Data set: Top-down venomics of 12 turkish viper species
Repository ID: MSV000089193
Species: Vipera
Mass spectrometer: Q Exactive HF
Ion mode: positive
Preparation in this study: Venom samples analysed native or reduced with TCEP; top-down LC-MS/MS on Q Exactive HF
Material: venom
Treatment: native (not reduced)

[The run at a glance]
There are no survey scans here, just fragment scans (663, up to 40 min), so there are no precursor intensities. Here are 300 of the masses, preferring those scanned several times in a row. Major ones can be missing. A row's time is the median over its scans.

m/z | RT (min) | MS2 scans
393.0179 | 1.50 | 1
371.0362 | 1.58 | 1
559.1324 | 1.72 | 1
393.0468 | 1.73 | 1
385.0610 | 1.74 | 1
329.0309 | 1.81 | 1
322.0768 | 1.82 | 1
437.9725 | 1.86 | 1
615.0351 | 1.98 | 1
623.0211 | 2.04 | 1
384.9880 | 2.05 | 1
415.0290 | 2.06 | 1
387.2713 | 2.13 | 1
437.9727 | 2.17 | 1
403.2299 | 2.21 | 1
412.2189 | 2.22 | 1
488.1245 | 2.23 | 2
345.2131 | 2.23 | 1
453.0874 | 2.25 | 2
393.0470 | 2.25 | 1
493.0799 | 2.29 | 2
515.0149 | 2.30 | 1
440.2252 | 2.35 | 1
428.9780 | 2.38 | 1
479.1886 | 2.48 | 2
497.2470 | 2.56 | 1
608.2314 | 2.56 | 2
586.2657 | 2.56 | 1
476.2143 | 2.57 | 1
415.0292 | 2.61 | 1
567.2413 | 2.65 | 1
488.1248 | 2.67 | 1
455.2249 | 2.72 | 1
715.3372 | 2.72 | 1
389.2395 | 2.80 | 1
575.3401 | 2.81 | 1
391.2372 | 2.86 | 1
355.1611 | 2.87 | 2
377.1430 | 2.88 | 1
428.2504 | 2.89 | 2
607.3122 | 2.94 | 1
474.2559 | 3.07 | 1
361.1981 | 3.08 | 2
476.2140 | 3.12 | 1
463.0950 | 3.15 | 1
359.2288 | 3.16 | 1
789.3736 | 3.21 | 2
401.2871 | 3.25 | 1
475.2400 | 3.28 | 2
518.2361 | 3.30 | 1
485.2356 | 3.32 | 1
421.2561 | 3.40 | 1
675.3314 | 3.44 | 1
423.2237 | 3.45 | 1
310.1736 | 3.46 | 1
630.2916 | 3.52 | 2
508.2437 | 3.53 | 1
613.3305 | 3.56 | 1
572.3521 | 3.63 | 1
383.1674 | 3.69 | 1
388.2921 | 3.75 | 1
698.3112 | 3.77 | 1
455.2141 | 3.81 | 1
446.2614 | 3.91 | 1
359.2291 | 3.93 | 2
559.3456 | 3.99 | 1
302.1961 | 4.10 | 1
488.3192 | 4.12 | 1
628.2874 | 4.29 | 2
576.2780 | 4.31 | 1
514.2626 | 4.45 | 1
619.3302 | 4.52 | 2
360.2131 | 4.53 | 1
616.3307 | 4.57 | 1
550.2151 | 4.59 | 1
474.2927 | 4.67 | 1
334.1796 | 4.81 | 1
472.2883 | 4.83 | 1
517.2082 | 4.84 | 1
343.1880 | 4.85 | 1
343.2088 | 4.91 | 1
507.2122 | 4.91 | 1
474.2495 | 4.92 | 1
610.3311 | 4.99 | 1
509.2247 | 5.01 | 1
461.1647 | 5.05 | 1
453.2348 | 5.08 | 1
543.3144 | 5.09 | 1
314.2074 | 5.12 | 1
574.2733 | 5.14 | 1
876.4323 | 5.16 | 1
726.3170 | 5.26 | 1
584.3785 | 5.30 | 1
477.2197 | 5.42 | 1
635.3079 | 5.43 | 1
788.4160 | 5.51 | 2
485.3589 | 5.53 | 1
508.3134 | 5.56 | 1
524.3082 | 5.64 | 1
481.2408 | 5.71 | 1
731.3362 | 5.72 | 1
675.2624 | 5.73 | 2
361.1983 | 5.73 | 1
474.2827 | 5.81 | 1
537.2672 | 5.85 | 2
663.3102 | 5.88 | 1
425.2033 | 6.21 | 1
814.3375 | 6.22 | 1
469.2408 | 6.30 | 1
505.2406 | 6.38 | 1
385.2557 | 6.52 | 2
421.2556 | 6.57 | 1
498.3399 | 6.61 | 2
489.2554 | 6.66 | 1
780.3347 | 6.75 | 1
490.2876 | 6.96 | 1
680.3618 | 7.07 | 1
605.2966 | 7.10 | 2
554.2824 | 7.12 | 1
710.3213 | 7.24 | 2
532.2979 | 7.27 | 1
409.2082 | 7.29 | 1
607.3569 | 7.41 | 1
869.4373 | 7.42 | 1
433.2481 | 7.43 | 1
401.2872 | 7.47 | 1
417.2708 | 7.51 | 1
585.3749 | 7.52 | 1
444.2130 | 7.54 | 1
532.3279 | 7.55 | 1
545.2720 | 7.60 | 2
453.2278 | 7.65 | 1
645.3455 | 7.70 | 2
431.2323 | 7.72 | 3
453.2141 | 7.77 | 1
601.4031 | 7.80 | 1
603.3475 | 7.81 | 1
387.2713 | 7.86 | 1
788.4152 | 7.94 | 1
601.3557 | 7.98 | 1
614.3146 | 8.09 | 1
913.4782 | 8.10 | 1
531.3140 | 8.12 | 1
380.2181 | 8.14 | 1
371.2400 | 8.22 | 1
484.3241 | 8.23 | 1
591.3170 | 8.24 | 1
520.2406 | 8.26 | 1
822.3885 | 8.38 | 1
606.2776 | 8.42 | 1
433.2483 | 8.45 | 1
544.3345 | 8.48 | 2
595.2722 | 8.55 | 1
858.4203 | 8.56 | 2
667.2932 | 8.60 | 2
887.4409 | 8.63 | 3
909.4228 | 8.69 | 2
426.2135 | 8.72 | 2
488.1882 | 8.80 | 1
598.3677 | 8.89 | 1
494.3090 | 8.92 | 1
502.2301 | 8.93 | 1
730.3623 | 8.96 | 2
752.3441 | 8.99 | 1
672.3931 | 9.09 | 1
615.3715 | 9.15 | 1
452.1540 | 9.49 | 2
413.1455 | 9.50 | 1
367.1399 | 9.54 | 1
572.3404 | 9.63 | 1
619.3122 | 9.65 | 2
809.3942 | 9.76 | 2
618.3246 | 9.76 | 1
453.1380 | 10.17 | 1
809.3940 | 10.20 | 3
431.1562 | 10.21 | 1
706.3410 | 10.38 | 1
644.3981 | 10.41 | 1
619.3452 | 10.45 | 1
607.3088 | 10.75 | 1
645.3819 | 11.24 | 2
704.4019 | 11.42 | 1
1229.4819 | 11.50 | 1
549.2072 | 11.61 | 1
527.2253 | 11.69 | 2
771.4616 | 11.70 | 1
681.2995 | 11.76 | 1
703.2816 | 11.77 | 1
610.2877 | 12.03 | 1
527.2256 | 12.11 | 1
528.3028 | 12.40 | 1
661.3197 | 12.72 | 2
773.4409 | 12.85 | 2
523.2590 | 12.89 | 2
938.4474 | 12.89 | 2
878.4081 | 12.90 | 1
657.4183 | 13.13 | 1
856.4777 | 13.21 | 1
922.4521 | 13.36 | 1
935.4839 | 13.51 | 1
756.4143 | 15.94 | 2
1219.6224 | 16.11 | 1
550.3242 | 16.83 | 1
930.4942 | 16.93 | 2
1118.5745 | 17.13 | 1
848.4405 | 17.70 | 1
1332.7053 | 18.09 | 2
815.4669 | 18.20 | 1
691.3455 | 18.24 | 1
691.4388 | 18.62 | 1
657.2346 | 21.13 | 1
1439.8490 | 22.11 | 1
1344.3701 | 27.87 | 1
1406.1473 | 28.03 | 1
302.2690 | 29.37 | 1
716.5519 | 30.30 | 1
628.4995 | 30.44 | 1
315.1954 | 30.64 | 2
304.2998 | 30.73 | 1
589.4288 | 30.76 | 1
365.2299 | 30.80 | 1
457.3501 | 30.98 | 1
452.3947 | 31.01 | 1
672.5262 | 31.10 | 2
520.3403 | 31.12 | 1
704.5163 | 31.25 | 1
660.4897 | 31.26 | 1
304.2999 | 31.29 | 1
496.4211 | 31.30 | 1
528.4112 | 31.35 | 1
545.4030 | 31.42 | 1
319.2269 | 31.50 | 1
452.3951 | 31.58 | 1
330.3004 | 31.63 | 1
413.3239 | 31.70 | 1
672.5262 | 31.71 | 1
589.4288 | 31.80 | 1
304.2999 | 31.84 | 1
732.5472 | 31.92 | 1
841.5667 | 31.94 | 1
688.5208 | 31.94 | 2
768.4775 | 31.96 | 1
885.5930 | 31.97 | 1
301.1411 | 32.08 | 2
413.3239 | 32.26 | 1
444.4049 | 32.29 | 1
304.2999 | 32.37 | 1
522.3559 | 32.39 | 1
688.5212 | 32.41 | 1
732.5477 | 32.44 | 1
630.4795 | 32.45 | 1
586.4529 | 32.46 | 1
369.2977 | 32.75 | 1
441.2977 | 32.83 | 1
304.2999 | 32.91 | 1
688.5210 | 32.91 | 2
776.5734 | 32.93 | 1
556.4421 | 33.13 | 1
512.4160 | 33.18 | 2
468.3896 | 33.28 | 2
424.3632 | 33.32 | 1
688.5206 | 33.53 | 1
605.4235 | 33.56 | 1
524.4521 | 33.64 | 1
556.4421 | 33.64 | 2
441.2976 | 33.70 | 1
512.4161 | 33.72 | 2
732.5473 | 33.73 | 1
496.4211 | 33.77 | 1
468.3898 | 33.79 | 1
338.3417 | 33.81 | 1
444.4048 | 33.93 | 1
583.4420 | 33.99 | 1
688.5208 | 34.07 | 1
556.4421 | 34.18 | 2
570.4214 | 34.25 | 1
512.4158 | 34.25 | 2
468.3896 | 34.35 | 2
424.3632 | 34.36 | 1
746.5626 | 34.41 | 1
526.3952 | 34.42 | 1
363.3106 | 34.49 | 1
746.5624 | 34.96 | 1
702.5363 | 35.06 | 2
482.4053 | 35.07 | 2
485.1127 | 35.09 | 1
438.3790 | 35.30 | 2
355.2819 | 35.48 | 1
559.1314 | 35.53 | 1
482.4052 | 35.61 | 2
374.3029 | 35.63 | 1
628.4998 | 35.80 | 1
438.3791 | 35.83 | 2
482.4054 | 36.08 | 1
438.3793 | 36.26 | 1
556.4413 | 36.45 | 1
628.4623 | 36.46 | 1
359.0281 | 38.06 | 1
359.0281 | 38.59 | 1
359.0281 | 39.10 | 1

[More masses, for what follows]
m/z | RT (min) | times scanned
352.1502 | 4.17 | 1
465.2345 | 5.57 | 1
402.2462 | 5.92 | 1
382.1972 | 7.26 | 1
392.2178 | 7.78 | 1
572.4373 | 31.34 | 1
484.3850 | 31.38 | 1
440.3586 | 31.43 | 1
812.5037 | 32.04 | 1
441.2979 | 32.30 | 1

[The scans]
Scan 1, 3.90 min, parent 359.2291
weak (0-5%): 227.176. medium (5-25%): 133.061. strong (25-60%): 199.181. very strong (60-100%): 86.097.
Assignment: [M+H]+ of C16H30N4O5; a weak lead is Ile-Leu-Asn, CCC(C)C(N)C(=O)NC(CC(C)C)C(=O)NC(CC(N)=O)C(=O)O or something close to it. Confidence 0.51.
Assigned peaks: 227.176 = C12H23N2O2+; 199.181 = C11H23N2O+; 133.061 = C4H9N2O3+; 86.097 = C5H12N+
Candidates for C16H30N4O5 [M+H]+, with the chance of each: Ile-Leu-Asn, CCC(C)C(N)C(=O)NC(CC(C)C)C(=O)NC(CC(N)=O)C(=O)O: 11%; Leu-Leu-Asn, CC(C)CC(N)C(=O)NC(CC(C)C)C(=O)NC(CC(N)=O)C(=O)O: 6%; Leu-Ile-Asn, CCC(C)C(NC(=O)C(N)CC(C)C)C(=O)NC(CC(N)=O)C(=O)O: 5%; Ile-Ile-Asn, CCC(C)C(N)C(=O)NC(C(=O)NC(CC(N)=O)C(=O)O)C(C)CC: 5%; not listed: 73%

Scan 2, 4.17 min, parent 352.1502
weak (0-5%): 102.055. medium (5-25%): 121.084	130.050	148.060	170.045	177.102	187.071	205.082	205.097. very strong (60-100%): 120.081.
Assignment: Likely Phe-Gly-Glu, NC(Cc1ccccc1)C(=O)NCC(=O)NC(CCC(=O)O)C(=O)O or a close isomer (C16H21N3O6, [M+H]+). Confidence 0.74.
Assigned peaks: 205.097 = C11H13N2O2+; 205.082 = C7H13N2O5+; 187.071 = C7H11N2O4+; 177.102 = C10H13N2O+; 170.045 = C7H8NO4+; 148.060 = C5H10NO4+; 130.050 = C5H8NO3+; 120.081 = C8H10N+; 102.055 = C4H8NO2+

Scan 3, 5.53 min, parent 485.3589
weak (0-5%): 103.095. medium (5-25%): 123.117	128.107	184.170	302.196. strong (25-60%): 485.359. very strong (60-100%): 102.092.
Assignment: [M+H]+ of C26H48N2O6, probably CC1(C)CC(OC(=O)CCC(=O)OC2CC(C)(C)N(CCO)C(C)(C)C2)CC(C)(C)N1CCO. Confidence 0.72. Likely class: Piperidines.
Assigned peaks: 485.359 = precursor; 302.196 = C15H28NO5+ (piece *OC(=O)CCC(=O)OC1CC(C)(C)N(CCO)C(C)(C)C1); 184.170 = C11H22NO+ (piece *C1CC(C)(C)N(CCO)C(C)(C)C1); 128.107 = C7H14NO+; 123.117 = C9H15+; 102.092 = C5H12NO+
Candidates for C26H48N2O6 [M+H]+, with the chance of each: CC1(C)CC(OC(=O)CCC(=O)OC2CC(C)(C)N(CCO)C(C)(C)C2)CC(C)(C)N1CCO: 72%; CCON1C(C)(C)CC(OC(=O)CCC(=O)OC2CC(C)(C)N(OCC)C(C)(C)C2)CC1(C)C: 4%; not listed: 24%

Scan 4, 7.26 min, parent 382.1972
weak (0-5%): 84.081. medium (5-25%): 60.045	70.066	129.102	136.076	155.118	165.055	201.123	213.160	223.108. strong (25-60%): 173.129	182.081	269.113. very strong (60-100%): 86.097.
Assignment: [M+H]+ of C18H27N3O6; a weak lead is Ile-Ser-Tyr, CCC(C)C(N)C(=O)NC(CO)C(=O)NC(Cc1ccc(O)cc1)C(=O)O or something close to it. Confidence 0.53.
Assigned peaks: 269.113 = C12H17N2O5+; 223.108 = C11H15N2O3+; 213.160 = C11H21N2O2+; 201.123 = C9H17N2O3+; 182.081 = C9H12NO3+; 173.129 = C8H17N2O2+; 165.055 = C9H9O3+; 155.118 = C8H15N2O+; 136.076 = C8H10NO+; 129.102 = C6H13N2O+; 86.097 = C5H12N+; 84.081 = C5H10N+; 70.066 = C4H8N+; 60.045 = C2H6NO+

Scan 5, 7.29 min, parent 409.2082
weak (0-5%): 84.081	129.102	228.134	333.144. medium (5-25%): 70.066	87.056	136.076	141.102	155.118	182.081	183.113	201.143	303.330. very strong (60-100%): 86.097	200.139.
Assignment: [M+H]+ of C19H28N4O6; a weak lead is Asn-Leu-Tyr, CC(C)CC(NC(=O)C(N)CC(N)=O)C(=O)NC(Cc1ccc(O)cc1)C(=O)O or something close to it. Confidence 0.52.
Assigned peaks: 333.144 = C17H21N2O5+ (loss of C2H8N2O); 228.134 = C10H18N3O3+; 200.139 = C9H18N3O2+; 183.113 = C9H15N2O2+; 182.081 = C9H12NO3+; 155.118 = C8H15N2O+; 141.102 = C7H13N2O+; 136.076 = C8H10NO+; 129.102 = C6H13N2O+; 87.056 = C3H7N2O+; 86.097 = C5H12N+; 84.081 = C5H10N+; 70.066 = C4H8N+
Candidates for C19H28N4O6 [M+H]+, with the chance of each: Asn-Leu-Tyr, CC(C)CC(NC(=O)C(N)CC(N)=O)C(=O)NC(Cc1ccc(O)cc1)C(=O)O: 42%; Asn-Ile-Tyr, CCC(C)C(NC(=O)C(N)CC(N)=O)C(=O)NC(Cc1ccc(O)cc1)C(=O)O: 10%; not listed: 48%

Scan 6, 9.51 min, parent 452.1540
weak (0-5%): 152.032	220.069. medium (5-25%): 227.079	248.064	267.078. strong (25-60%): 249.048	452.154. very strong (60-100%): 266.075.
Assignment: [M+Na]+ of C20H23N5O6; a weak lead is NC(=O)CC(NC(=O)C1CCC(=O)N1)C(=O)NC(Cc1c[nH]c2ccccc12)C(=O)O or something close to it. Confidence 0.63.
Assigned peaks: 452.154 = precursor; 266.075 = C9H13N3NaO5+; 249.048 = C9H10N2NaO5+; 152.032 = C5H7NNaO3+

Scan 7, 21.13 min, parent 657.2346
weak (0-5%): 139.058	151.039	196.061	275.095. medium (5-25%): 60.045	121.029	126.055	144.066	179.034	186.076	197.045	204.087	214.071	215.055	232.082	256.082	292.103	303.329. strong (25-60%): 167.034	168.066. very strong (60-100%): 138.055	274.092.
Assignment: Neutral formula C25H42N2O19 ([M+H-H2O]+); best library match 3'-SLN, SMILES CC(=O)NC1C(O)OC(CO)C(OC2OC(CO)C(O)C(OC3(C(=O)O)CC(O)C(NC(C)=O)C(C(O)C(O)CO)O3)C2O)C1O. Could also be 6'-SLN (CC(=O)NC1C(O)OC(CO)C(OC2OC(COC3(C(=O)O)CC(O)C(NC(C)=O)C(C(O)C(O)CO)O3)C(O)C(O)C2O)C1O).
Assigned peaks: 292.103 = C11H18NO8+; 274.092 = C11H16NO7+; 256.082 = C11H14NO6+; 232.082 = C9H14NO6+; 215.055 = C9H11O6+; 214.071 = C9H12NO5+; 204.087 = C8H14NO5+; 197.045 = C9H9O5+; 196.061 = C9H10NO4+; 186.076 = C8H12NO4+; 179.034 = C9H7O4+; 168.066 = C8H10NO3+; 167.034 = C8H7O4+; 151.039 = C8H7O3+; 144.066 = C6H10NO3+; 138.055 = C7H8NO2+; 126.055 = C6H8NO2+; 121.029 = C7H5O2+

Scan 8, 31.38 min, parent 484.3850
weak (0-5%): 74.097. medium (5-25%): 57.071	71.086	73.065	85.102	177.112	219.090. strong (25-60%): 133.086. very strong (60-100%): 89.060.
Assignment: [M+NH4]+ of C24H50O8; a weak lead is CCCCCCCCCCOCCOCCOCCOCCOCCOCCOCCO or something close to it. Confidence 0.66. Likely class: Organooxygen compounds.
Assigned peaks: 177.112 = C8H17O4+; 133.086 = C6H13O3+; 89.060 = C4H9O2+; 85.102 = C6H13+; 73.065 = C4H9O+; 71.086 = C5H11+; 57.071 = C4H9+

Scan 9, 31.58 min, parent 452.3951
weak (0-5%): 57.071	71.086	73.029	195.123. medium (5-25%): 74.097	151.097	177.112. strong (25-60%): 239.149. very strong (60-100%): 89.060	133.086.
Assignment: [M+NH4]+ of C24H50O6; a weak lead is CCCCCCCCCCCCCCOCCOCCOCCOCCOCCO or something close to it. Confidence 0.53.
Assigned peaks: 239.149 = C10H23O6+; 195.123 = C8H19O5+; 151.097 = C6H15O4+; 73.029 = C3H5O2+; 71.086 = C5H11+; 57.071 = C4H9+

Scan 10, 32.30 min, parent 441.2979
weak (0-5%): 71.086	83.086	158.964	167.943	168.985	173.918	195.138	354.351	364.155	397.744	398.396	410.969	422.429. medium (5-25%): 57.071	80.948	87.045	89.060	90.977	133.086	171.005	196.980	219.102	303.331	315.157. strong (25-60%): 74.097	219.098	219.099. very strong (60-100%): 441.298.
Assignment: [M+Na]+ of C26H42O4: Bis(3,5,5-trimethylhexyl) phthalate, CC(CCOC(=O)c1ccccc1C(=O)OCCC(C)CC(C)(C)C)CC(C)(C)C, or an isomer much like it. Confidence 0.94.
Assigned peaks: 441.298 = precursor; 315.157 = C17H24NaO4+; 219.102 = C13H15O3+; 219.099 = C11H16NaO3+; 195.138 = C12H19O2+; 87.045 = C4H7O2+; 83.086 = C6H11+; 71.086 = C5H11+; 57.071 = C4H9+

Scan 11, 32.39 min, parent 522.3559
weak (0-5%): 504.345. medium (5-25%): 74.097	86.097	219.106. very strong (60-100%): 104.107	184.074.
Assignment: Fragments are those of a lysophosphatidylcholine. Mass fits LPC 18:1, C26H52NO7P, as [M+H]+.
Assigned peaks: 504.345 = C26H51NO6P+ (loss of H2O); 184.074 = C5H15NO4P+; 104.107 = C5H14NO+; 86.097 = C5H12N+; 74.097 = C4H12N+

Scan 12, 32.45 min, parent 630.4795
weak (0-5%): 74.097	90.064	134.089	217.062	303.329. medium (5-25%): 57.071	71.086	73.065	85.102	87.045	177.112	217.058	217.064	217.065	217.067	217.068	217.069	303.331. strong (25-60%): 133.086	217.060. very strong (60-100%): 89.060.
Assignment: [M+NH4]+ of C31H64O11; a weak lead is CCCCCCCCCCCOCCOCCOCCOCCOCCOCCOCCOCCOCCOCCO or something close to it. Confidence 0.56.
Assigned peaks: 177.112 = C8H17O4+; 133.086 = C6H13O3+; 89.060 = C4H9O2+; 87.045 = C4H7O2+; 85.102 = C6H13+; 73.065 = C4H9O+; 71.086 = C5H11+; 57.071 = C4H9+

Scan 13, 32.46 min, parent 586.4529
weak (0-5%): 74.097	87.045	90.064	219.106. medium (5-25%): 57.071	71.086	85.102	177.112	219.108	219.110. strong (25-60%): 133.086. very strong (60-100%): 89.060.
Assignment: [M+NH4]+ of C29H60O10; a weak lead is CCCCCCCCCCCOCCOCCOCCOCCOCCOCCOCCOCCOCCO or something close to it. Confidence 0.60. Likely class: Organooxygen compounds.
Assigned peaks: 177.112 = C8H17O4+; 133.086 = C6H13O3+; 89.060 = C4H9O2+; 87.045 = C4H7O2+; 85.102 = C6H13+; 71.086 = C5H11+; 57.071 = C4H9+

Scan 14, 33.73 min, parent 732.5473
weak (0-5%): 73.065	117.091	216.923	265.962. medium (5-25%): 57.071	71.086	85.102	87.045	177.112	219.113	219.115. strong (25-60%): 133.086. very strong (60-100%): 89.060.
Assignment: [M+NH4]+ of C36H74O13; a weak lead is CCCCCCCCCCCCOCCOCCOCCOCCOCCOCCOCCOCCOCCOCCOCCOCCO or something close to it. Confidence 0.51.
Assigned peaks: 177.112 = C8H17O4+; 133.086 = C6H13O3+; 117.091 = C6H13O2+; 89.060 = C4H9O2+; 87.045 = C4H7O2+; 85.102 = C6H13+; 73.065 = C4H9O+; 71.086 = C5H11+; 57.071 = C4H9+
Candidates for C36H74O13 [M+NH4]+, with the chance of each: CCCCCCCCCCCCOCCOCCOCCOCCOCCOCCOCCOCCOCCOCCOCCOCCO: 38%; not listed: 62%

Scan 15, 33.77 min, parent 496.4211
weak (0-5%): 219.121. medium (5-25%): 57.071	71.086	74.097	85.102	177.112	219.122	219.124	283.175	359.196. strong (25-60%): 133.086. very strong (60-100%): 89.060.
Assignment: [M+NH4]+ of C26H54O7; a weak lead is 3,6,9,12,15,18-Hexaoxadotriacontan-1-ol, CCCCCCCCCCCCCCOCCOCCOCCOCCOCCOCCO or something close to it. Confidence 0.56.
Assigned peaks: 283.175 = C12H27O7+; 219.124 = C10H19O5+; 85.102 = C6H13+; 71.086 = C5H11+; 57.071 = C4H9+

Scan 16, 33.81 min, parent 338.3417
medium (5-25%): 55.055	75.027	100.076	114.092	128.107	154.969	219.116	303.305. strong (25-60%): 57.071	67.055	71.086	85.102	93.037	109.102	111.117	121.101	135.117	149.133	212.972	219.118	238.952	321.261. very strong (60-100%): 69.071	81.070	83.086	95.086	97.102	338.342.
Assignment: A weak lead: FA 22:1 amide, C22H43NO, [M+H]+. Confidence 0.56.
Assigned peaks: 338.342 = precursor; 303.305 = C22H39+ (loss of H2O + NH3); 149.133 = C11H17+; 135.117 = C10H15+; 128.107 = C7H14NO+; 121.101 = C9H13+; 114.092 = C6H12NO+; 111.117 = C8H15+; 109.102 = C8H13+; 100.076 = C5H10NO+; 97.102 = C7H13+; 95.086 = C7H11+; 85.102 = C6H13+; 83.086 = C6H11+; 81.070 = C6H9+; 71.086 = C5H11+; 69.071 = C5H9+; 67.055 = C5H7+; 57.071 = C4H9+; 55.055 = C4H7+

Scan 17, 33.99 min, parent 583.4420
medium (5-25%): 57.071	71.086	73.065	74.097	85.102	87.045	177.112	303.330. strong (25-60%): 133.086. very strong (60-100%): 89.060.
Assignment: Likely Polidocanol, CCCCCCCCCCCCOCCOCCOCCOCCOCCOCCOCCOCCOCCO or a close isomer (C30H62O10, [M+H]+). Confidence 0.84.
Assigned peaks: 177.112 = C8H17O4+; 133.086 = C6H13O3+; 89.060 = C4H9O2+; 87.045 = C4H7O2+; 85.102 = C6H13+; 73.065 = C4H9O+; 71.086 = C5H11+; 57.071 = C4H9+

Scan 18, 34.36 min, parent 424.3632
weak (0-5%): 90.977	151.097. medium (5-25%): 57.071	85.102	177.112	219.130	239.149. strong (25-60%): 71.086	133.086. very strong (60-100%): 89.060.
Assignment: [M+NH4]+ of C22H46O6; a weak lead is Laureth-5, CCCCCCCCCCCCOCCOCCOCCOCCOCCO or something close to it. Confidence 0.68.
Assigned peaks: 239.149 = C10H23O6+; 151.097 = C6H15O4+; 85.102 = C6H13+; 71.086 = C5H11+; 57.071 = C4H9+

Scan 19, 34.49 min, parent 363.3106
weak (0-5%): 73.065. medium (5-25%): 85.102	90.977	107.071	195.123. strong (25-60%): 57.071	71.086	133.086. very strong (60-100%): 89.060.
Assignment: Formula C20H42O5, ion [M+H]+. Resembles 3,6,9,12-Tetraoxatetracosan-1-ol (CCCCCCCCCCCCOCCOCCOCCOCCO) but not peak for peak; possibly an isomer. Chain, branch and double-bond positions are not determined.
Assigned peaks: 195.123 = C8H19O5+; 107.071 = C4H11O3+; 85.102 = C6H13+; 73.065 = C4H9O+; 71.086 = C5H11+; 57.071 = C4H9+

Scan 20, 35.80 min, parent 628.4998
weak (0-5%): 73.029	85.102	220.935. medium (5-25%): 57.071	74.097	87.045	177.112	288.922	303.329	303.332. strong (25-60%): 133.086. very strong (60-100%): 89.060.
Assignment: [M+NH4]+ of C32H66O10; a weak lead is CCCCCCCCCCCCCCOCCOCCOCCOCCOCCOCCOCCOCCOCCO or something close to it. Confidence 0.51. Likely class: Organooxygen compounds.
Assigned peaks: 177.112 = C8H17O4+; 133.086 = C6H13O3+; 89.060 = C4H9O2+; 87.045 = C4H7O2+; 85.102 = C6H13+; 73.029 = C3H5O2+; 57.071 = C4H9+
Candidates for C32H66O10 [M+NH4]+, with the chance of each: CCCCCCCCCCCCCCOCCOCCOCCOCCOCCOCCOCCOCCOCCO: 31%; not listed: 69%

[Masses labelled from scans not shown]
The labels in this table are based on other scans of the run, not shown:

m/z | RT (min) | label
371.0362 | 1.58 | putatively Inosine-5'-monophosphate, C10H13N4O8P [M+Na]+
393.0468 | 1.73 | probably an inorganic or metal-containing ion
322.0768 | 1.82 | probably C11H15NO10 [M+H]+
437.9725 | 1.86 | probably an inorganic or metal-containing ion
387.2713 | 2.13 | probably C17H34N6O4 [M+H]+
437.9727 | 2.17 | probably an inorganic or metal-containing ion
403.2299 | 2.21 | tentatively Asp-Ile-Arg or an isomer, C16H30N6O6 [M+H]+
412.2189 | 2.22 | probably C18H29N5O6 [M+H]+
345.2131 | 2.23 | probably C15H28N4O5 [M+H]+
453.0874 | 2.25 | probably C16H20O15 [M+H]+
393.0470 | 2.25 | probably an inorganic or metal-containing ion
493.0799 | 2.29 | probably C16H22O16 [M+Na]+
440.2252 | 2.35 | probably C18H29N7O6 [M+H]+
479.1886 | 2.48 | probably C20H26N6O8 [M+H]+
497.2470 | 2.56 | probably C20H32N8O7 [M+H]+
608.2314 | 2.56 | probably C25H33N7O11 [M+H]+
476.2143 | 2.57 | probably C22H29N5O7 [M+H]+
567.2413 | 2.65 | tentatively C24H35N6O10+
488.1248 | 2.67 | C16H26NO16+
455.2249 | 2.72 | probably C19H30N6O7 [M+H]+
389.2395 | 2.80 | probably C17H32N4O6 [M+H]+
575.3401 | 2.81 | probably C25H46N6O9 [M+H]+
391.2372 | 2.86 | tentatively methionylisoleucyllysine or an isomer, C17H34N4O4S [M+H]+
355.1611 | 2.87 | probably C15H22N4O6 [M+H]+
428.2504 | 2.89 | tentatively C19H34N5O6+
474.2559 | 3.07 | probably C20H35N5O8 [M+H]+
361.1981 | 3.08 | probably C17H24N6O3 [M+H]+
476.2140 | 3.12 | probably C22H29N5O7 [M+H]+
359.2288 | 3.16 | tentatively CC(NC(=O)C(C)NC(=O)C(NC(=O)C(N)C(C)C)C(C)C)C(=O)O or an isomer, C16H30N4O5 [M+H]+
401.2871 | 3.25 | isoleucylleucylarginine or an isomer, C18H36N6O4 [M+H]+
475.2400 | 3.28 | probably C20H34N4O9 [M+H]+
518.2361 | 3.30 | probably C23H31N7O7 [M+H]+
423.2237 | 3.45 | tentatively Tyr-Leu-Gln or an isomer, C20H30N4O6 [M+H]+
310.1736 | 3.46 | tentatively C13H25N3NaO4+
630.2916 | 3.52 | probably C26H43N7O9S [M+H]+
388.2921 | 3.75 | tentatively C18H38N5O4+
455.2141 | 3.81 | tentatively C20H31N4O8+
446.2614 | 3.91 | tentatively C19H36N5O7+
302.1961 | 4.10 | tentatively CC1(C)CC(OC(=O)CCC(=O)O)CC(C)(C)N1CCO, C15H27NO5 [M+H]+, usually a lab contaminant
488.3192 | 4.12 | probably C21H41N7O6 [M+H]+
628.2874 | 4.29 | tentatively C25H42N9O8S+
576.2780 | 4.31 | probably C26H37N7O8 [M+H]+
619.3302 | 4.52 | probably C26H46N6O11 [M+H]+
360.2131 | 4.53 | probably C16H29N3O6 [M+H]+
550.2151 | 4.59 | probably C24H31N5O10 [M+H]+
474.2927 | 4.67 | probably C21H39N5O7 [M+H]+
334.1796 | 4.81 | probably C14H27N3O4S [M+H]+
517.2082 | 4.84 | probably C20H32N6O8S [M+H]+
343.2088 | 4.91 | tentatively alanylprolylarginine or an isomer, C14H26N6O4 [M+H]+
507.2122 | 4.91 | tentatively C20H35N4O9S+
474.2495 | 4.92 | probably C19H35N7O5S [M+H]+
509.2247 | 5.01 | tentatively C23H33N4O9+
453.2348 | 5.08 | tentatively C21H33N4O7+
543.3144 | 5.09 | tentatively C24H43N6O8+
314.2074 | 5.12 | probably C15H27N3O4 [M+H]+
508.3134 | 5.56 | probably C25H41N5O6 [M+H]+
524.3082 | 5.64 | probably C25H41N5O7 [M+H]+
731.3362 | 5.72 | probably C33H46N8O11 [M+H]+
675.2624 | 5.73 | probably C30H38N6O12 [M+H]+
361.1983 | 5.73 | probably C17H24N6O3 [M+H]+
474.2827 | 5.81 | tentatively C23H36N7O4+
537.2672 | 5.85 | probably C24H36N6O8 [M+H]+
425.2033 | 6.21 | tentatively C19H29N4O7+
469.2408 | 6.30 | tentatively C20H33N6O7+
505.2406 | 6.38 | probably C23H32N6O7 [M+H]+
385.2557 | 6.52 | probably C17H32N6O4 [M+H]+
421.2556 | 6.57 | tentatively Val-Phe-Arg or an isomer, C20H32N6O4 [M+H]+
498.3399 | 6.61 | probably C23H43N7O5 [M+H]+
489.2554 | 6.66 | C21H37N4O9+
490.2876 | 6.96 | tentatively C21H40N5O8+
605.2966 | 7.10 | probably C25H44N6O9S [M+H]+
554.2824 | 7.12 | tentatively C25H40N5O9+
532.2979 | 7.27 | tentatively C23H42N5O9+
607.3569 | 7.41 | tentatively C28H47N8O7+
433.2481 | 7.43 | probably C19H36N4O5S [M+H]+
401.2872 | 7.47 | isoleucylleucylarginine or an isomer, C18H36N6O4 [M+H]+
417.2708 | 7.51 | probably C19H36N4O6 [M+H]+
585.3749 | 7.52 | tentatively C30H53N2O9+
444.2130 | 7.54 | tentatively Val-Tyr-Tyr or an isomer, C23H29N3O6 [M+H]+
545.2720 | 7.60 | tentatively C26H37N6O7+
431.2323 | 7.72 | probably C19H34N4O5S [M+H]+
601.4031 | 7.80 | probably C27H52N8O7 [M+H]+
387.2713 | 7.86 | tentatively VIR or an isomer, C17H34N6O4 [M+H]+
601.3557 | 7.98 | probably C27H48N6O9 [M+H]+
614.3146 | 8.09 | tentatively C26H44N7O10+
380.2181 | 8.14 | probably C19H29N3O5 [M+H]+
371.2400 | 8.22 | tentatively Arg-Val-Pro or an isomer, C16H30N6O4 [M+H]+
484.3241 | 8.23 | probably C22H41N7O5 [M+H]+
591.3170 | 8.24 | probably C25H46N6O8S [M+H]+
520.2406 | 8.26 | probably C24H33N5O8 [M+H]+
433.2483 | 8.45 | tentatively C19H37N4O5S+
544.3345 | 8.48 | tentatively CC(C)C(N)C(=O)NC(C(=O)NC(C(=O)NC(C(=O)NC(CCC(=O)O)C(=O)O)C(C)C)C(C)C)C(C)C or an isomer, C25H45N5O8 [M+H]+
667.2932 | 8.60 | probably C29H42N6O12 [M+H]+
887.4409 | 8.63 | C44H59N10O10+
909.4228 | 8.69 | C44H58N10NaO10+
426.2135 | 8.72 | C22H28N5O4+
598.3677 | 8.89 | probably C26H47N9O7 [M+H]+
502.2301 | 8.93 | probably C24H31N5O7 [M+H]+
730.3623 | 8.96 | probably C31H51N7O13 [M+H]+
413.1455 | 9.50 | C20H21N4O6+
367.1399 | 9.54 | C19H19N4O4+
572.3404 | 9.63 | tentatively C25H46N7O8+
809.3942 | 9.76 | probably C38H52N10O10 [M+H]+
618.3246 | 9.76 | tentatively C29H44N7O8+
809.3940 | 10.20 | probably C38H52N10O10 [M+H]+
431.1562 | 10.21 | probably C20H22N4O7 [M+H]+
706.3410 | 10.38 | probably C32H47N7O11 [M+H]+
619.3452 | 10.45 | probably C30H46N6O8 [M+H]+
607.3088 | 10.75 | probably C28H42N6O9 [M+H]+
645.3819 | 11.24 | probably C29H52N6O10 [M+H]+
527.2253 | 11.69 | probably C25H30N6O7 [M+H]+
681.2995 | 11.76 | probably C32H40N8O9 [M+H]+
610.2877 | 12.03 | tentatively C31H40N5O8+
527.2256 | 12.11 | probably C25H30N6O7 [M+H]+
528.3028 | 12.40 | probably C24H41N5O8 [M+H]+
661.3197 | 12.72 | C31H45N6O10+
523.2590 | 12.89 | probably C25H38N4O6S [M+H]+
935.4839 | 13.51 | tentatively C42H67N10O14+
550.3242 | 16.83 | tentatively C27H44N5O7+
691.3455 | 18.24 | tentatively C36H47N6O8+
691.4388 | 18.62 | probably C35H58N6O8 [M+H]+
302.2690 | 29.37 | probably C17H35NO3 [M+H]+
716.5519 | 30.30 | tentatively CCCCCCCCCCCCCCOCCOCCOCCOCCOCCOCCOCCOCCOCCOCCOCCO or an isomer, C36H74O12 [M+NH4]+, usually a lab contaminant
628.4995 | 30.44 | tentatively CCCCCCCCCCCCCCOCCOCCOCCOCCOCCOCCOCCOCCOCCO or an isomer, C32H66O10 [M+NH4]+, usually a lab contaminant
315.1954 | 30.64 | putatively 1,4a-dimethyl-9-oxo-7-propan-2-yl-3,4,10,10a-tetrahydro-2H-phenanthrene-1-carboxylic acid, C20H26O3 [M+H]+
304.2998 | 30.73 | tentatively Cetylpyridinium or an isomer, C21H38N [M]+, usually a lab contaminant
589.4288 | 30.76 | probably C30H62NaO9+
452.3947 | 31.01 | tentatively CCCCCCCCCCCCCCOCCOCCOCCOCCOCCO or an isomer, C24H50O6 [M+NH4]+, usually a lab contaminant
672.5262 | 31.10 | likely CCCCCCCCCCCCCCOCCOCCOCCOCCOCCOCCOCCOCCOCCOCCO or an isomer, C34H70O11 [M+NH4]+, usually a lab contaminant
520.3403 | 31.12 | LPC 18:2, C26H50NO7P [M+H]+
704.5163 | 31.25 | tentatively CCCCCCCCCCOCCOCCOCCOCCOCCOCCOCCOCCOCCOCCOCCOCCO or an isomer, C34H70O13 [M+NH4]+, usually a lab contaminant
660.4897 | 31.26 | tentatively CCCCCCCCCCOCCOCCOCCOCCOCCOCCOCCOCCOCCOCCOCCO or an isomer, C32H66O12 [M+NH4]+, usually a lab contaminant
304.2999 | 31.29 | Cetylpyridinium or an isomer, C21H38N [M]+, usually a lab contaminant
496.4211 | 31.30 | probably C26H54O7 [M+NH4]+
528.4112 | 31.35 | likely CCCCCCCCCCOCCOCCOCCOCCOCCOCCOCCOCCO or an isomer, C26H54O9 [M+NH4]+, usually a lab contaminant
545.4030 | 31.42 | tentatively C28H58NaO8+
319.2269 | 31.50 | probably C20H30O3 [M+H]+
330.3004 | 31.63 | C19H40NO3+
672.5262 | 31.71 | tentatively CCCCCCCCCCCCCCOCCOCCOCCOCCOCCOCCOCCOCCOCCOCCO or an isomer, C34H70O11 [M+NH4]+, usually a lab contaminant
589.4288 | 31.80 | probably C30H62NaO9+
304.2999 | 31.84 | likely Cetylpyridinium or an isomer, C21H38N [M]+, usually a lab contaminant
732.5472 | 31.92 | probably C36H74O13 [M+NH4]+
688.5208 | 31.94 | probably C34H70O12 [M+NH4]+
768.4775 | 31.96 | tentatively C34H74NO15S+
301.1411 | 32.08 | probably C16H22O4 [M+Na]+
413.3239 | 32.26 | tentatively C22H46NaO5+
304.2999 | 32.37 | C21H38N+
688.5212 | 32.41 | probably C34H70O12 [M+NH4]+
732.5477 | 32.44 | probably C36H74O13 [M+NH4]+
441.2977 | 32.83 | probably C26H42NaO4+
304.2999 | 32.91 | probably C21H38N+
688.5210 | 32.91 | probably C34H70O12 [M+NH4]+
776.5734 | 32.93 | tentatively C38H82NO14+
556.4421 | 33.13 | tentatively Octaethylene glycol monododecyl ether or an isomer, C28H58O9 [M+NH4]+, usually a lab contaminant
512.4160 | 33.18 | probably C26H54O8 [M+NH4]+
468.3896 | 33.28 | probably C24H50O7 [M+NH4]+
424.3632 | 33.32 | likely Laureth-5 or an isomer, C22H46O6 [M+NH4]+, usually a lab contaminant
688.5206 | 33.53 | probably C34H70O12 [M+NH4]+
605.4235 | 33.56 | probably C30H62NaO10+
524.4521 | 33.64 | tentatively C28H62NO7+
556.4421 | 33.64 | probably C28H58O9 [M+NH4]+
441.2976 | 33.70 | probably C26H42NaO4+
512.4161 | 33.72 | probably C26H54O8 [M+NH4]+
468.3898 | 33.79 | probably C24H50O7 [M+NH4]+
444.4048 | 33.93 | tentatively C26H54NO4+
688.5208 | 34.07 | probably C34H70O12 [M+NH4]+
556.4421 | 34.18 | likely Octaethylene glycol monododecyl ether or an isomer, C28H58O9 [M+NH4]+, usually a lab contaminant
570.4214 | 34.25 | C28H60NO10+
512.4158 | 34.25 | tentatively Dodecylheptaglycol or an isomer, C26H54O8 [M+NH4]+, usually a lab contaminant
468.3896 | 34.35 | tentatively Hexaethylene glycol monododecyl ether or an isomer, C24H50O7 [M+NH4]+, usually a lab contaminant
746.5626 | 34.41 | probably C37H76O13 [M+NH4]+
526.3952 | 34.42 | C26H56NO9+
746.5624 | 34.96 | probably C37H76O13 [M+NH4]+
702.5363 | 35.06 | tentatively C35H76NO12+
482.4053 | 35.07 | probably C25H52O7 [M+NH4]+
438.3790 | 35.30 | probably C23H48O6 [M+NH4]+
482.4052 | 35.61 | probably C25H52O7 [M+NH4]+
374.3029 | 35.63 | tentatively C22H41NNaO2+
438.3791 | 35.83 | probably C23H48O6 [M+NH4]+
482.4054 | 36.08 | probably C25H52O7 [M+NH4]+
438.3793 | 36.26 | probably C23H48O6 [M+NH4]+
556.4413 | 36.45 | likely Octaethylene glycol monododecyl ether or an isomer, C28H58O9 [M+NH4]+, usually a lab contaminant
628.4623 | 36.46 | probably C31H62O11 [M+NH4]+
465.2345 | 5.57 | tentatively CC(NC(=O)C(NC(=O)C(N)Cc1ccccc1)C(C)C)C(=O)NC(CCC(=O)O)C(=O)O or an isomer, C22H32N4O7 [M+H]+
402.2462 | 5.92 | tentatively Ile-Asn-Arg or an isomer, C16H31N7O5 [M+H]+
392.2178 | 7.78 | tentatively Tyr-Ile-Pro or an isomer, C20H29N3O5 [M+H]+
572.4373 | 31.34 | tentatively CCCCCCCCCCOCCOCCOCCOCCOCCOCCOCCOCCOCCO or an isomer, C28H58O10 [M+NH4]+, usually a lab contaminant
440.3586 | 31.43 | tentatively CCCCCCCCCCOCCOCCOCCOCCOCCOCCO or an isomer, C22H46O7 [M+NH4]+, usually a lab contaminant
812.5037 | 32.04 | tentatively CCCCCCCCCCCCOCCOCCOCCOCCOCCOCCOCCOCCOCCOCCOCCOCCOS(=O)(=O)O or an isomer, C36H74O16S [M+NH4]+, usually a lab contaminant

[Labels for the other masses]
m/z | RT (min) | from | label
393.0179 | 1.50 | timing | probably [M+2Na-H]+ of the molecule that gives 371.0362 (putatively Inosine-5'-monophosphate)
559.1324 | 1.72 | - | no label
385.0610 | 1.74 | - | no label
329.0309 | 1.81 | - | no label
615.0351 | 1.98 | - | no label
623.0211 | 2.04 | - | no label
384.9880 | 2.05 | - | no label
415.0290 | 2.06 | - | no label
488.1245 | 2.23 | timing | probably [M+NH4]+ of the molecule that gives 493.0799 (C16H22O16)
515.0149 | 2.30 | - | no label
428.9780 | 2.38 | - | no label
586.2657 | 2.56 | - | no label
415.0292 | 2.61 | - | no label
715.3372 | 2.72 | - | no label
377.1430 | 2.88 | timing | probably [M+Na]+ of the molecule that gives 355.1611 (C15H22N4O6)
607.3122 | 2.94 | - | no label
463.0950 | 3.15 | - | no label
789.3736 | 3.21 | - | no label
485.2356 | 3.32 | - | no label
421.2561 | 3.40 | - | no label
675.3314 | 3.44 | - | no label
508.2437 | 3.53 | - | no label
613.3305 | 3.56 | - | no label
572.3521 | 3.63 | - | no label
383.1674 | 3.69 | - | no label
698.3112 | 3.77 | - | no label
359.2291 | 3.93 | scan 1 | tentatively Ile-Leu-Asn or an isomer, C16H30N4O5 [M+H]+
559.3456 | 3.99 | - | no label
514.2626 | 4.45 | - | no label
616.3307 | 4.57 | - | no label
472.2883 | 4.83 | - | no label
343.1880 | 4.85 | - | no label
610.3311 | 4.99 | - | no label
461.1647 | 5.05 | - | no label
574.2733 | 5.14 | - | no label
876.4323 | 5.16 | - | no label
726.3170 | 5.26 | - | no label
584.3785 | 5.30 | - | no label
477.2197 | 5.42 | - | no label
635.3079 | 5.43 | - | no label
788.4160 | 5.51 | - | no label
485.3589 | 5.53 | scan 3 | likely CC1(C)CC(OC(=O)CCC(=O)OC2CC(C)(C)N(CCO)C(C)(C)C2)CC(C)(C)N1CCO, C26H48N2O6 [M+H]+, usually a lab contaminant
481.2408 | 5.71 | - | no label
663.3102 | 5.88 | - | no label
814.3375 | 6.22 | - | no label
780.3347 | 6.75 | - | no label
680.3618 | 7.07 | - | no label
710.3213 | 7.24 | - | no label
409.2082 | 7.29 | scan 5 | tentatively Asn-Leu-Tyr or an isomer, C19H28N4O6 [M+H]+
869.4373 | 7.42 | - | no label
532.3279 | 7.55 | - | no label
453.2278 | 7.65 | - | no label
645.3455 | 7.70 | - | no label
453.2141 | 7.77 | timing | probably [M+Na]+ of the molecule that gives 431.2323 (C19H34N4O5S)
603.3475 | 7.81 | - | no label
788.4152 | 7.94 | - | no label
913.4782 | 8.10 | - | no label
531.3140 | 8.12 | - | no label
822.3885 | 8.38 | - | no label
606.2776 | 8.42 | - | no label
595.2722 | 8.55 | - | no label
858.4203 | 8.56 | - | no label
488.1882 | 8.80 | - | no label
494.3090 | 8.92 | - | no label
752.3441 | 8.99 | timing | probably [M+Na]+ of the molecule that gives 730.3623 (C31H51N7O13)
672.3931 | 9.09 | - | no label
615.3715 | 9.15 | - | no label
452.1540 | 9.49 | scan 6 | tentatively NC(=O)CC(NC(=O)C1CCC(=O)N1)C(=O)NC(Cc1c[nH]c2ccccc12)C(=O)O or an isomer, C20H23N5O6 [M+Na]+
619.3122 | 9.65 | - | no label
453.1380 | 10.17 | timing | probably [M+Na]+ of the molecule that gives 431.1562 (C20H22N4O7)
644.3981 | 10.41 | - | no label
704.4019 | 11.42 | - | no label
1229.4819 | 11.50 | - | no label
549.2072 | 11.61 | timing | probably [M+Na]+ of the molecule that gives 527.2253 (C25H30N6O7)
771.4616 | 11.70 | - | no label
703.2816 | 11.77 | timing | probably [M+Na]+ of the molecule that gives 681.2995 (C32H40N8O9)
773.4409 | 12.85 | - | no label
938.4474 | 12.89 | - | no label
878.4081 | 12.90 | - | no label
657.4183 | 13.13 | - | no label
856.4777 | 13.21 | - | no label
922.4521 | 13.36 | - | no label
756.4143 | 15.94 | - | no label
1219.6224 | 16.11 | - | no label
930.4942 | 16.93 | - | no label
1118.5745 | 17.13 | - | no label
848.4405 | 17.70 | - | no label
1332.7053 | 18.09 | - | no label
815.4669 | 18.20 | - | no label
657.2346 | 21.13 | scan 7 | putatively 3'-SLN or an isomer, C25H42N2O19 [M+H-H2O]+
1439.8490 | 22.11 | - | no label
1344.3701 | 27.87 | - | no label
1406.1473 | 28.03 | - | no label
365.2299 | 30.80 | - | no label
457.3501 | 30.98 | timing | probably [M+Na]+ of the molecule that gives 452.3947 (tentatively CCCCCCCCCCCCCCOCCOCCOCCOCCOCCO or an isomer), usually a lab contaminant
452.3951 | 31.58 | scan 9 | tentatively CCCCCCCCCCCCCCOCCOCCOCCOCCOCCO or an isomer, C24H50O6 [M+NH4]+, usually a lab contaminant
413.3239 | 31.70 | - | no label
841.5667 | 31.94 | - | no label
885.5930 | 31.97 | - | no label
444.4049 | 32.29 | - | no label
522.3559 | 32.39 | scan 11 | LPC 18:1, C26H52NO7P [M+H]+
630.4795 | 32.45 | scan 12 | tentatively CCCCCCCCCCCOCCOCCOCCOCCOCCOCCOCCOCCOCCOCCO or an isomer, C31H64O11 [M+NH4]+, usually a lab contaminant
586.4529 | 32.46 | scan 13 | tentatively CCCCCCCCCCCOCCOCCOCCOCCOCCOCCOCCOCCOCCO or an isomer, C29H60O10 [M+NH4]+, usually a lab contaminant
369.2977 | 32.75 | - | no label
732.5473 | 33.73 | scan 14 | tentatively CCCCCCCCCCCCOCCOCCOCCOCCOCCOCCOCCOCCOCCOCCOCCOCCO or an isomer, C36H74O13 [M+NH4]+, usually a lab contaminant
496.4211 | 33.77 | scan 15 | tentatively 3,6,9,12,15,18-Hexaoxadotriacontan-1-ol or an isomer, C26H54O7 [M+NH4]+, usually a lab contaminant
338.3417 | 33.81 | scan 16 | tentatively FA 22:1 amide, C22H43NO [M+H]+, usually a lab contaminant
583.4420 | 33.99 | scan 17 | likely Polidocanol or an isomer, C30H62O10 [M+H]+, usually a lab contaminant
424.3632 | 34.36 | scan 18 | tentatively Laureth-5 or an isomer, C22H46O6 [M+NH4]+, usually a lab contaminant
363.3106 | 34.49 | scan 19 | tentatively 3,6,9,12-Tetraoxatetracosan-1-ol or an isomer, C20H42O5 [M+H]+, usually a lab contaminant
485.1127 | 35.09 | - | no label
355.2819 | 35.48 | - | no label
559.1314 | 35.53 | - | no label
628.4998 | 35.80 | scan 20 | tentatively CCCCCCCCCCCCCCOCCOCCOCCOCCOCCOCCOCCOCCOCCO or an isomer, C32H66O10 [M+NH4]+, usually a lab contaminant
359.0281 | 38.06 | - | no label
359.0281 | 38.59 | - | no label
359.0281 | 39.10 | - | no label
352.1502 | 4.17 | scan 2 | likely Phe-Gly-Glu or an isomer, C16H21N3O6 [M+H]+
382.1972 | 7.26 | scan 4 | tentatively Ile-Ser-Tyr or an isomer, C18H27N3O6 [M+H]+
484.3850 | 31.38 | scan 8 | tentatively CCCCCCCCCCOCCOCCOCCOCCOCCOCCOCCO or an isomer, C24H50O8 [M+NH4]+, usually a lab contaminant
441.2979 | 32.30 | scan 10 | Bis(3,5,5-trimethylhexyl) phthalate or an isomer, C26H42O4 [M+Na]+, usually a lab contaminant

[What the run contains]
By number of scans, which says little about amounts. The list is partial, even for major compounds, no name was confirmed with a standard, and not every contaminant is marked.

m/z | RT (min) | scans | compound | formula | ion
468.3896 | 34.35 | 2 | tentatively Hexaethylene glycol monododecyl ether or an isomer, usually a lab contaminant | C24H50O7 | [M+NH4]+
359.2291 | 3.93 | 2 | tentatively Ile-Leu-Asn or an isomer | C16H30N4O5 | [M+H]+
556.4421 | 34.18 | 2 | likely Octaethylene glycol monododecyl ether or an isomer, usually a lab contaminant | C28H58O9 | [M+NH4]+
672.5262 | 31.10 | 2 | likely CCCCCCCCCCCCCCOCCOCCOCCOCCOCCOCCOCCOCCOCCOCCO or an isomer, usually a lab contaminant | C34H70O11 | [M+NH4]+
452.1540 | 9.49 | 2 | tentatively NC(=O)CC(NC(=O)C1CCC(=O)N1)C(=O)NC(Cc1c[nH]c2ccccc12)C(=O)O or an isomer | C20H23N5O6 | [M+Na]+
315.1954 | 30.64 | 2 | putatively 1,4a-dimethyl-9-oxo-7-propan-2-yl-3,4,10,10a-tetrahydro-2H-phenanthrene-1-carboxylic acid | C20H26O3 | [M+H]+
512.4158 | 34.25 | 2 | tentatively Dodecylheptaglycol or an isomer, usually a lab contaminant | C26H54O8 | [M+NH4]+
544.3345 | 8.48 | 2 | tentatively CC(C)C(N)C(=O)NC(C(=O)NC(C(=O)NC(C(=O)NC(CCC(=O)O)C(=O)O)C(C)C)C(C)C)C(C)C or an isomer | C25H45N5O8 | [M+H]+
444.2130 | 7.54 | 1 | tentatively Val-Tyr-Tyr or an isomer | C23H29N3O6 | [M+H]+
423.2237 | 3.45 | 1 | tentatively Tyr-Leu-Gln or an isomer | C20H30N4O6 | [M+H]+
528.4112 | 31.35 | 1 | likely CCCCCCCCCCOCCOCCOCCOCCOCCOCCOCCOCCO or an isomer, usually a lab contaminant | C26H54O9 | [M+NH4]+
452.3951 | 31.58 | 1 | tentatively CCCCCCCCCCCCCCOCCOCCOCCOCCOCCO or an isomer, usually a lab contaminant | C24H50O6 | [M+NH4]+
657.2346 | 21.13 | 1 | putatively 3'-SLN or an isomer | C25H42N2O19 | [M+H-H2O]+
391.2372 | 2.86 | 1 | tentatively methionylisoleucyllysine or an isomer | C17H34N4O4S | [M+H]+
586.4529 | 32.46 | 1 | tentatively CCCCCCCCCCCOCCOCCOCCOCCOCCOCCOCCOCCOCCO or an isomer, usually a lab contaminant | C29H60O10 | [M+NH4]+
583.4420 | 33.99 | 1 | likely Polidocanol or an isomer, usually a lab contaminant | C30H62O10 | [M+H]+
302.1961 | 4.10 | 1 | tentatively CC1(C)CC(OC(=O)CCC(=O)O)CC(C)(C)N1CCO, usually a lab contaminant | C15H27NO5 | [M+H]+
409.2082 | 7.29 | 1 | tentatively Asn-Leu-Tyr or an isomer | C19H28N4O6 | [M+H]+
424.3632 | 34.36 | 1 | tentatively Laureth-5 or an isomer, usually a lab contaminant | C22H46O6 | [M+NH4]+
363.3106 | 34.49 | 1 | tentatively 3,6,9,12-Tetraoxatetracosan-1-ol or an isomer, usually a lab contaminant | C20H42O5 | [M+H]+
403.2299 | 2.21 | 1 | tentatively Asp-Ile-Arg or an isomer | C16H30N6O6 | [M+H]+
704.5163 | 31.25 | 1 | tentatively CCCCCCCCCCOCCOCCOCCOCCOCCOCCOCCOCCOCCOCCOCCOCCO or an isomer, usually a lab contaminant | C34H70O13 | [M+NH4]+
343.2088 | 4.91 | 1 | tentatively alanylprolylarginine or an isomer | C14H26N6O4 | [M+H]+
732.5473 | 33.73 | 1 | tentatively CCCCCCCCCCCCOCCOCCOCCOCCOCCOCCOCCOCCOCCOCCOCCOCCO or an isomer, usually a lab contaminant | C36H74O13 | [M+NH4]+
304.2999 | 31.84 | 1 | likely Cetylpyridinium or an isomer, usually a lab contaminant | C21H38N | [M]+
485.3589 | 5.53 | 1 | likely CC1(C)CC(OC(=O)CCC(=O)OC2CC(C)(C)N(CCO)C(C)(C)C2)CC(C)(C)N1CCO, usually a lab contaminant | C26H48N2O6 | [M+H]+
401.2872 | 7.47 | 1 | isoleucylleucylarginine or an isomer | C18H36N6O4 | [M+H]+
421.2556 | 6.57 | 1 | tentatively Val-Phe-Arg or an isomer | C20H32N6O4 | [M+H]+
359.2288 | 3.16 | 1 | tentatively CC(NC(=O)C(C)NC(=O)C(NC(=O)C(N)C(C)C)C(C)C)C(=O)O or an isomer | C16H30N4O5 | [M+H]+
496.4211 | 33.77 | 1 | tentatively 3,6,9,12,15,18-Hexaoxadotriacontan-1-ol or an isomer, usually a lab contaminant | C26H54O7 | [M+NH4]+
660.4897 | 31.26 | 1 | tentatively CCCCCCCCCCOCCOCCOCCOCCOCCOCCOCCOCCOCCOCCOCCO or an isomer, usually a lab contaminant | C32H66O12 | [M+NH4]+
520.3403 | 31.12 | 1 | LPC 18:2 | C26H50NO7P | [M+H]+
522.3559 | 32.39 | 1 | LPC 18:1 | C26H52NO7P | [M+H]+
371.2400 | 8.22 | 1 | tentatively Arg-Val-Pro or an isomer | C16H30N6O4 | [M+H]+
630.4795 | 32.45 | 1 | tentatively CCCCCCCCCCCOCCOCCOCCOCCOCCOCCOCCOCCOCCOCCO or an isomer, usually a lab contaminant | C31H64O11 | [M+NH4]+
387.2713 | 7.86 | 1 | tentatively VIR or an isomer | C17H34N6O4 | [M+H]+
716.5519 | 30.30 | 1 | tentatively CCCCCCCCCCCCCCOCCOCCOCCOCCOCCOCCOCCOCCOCCOCCOCCO or an isomer, usually a lab contaminant | C36H74O12 | [M+NH4]+
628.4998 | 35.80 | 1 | tentatively CCCCCCCCCCCCCCOCCOCCOCCOCCOCCOCCOCCOCCOCCO or an isomer, usually a lab contaminant | C32H66O10 | [M+NH4]+
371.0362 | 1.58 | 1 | putatively Inosine-5'-monophosphate | C10H13N4O8P | [M+Na]+
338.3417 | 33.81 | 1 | tentatively FA 22:1 amide, usually a lab contaminant | C22H43NO | [M+H]+
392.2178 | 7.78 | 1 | tentatively Tyr-Ile-Pro or an isomer | C20H29N3O5 | [M+H]+
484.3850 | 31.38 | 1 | tentatively CCCCCCCCCCOCCOCCOCCOCCOCCOCCOCCO or an isomer, usually a lab contaminant | C24H50O8 | [M+NH4]+
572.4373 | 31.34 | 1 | tentatively CCCCCCCCCCOCCOCCOCCOCCOCCOCCOCCOCCOCCO or an isomer, usually a lab contaminant | C28H58O10 | [M+NH4]+
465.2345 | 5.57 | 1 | tentatively CC(NC(=O)C(NC(=O)C(N)Cc1ccccc1)C(C)C)C(=O)NC(CCC(=O)O)C(=O)O or an isomer | C22H32N4O7 | [M+H]+
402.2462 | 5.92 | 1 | tentatively Ile-Asn-Arg or an isomer | C16H31N7O5 | [M+H]+
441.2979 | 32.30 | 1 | Bis(3,5,5-trimethylhexyl) phthalate or an isomer, usually a lab contaminant | C26H42O4 | [M+Na]+
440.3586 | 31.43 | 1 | tentatively CCCCCCCCCCOCCOCCOCCOCCOCCOCCO or an isomer, usually a lab contaminant | C22H46O7 | [M+NH4]+
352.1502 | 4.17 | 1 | likely Phe-Gly-Glu or an isomer | C16H21N3O6 | [M+H]+
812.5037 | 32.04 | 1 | tentatively CCCCCCCCCCCCOCCOCCOCCOCCOCCOCCOCCOCCOCCOCCOCCOCCOS(=O)(=O)O or an isomer, usually a lab contaminant | C36H74O16S | [M+NH4]+
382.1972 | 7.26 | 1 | tentatively Ile-Ser-Tyr or an isomer | C18H27N3O6 | [M+H]+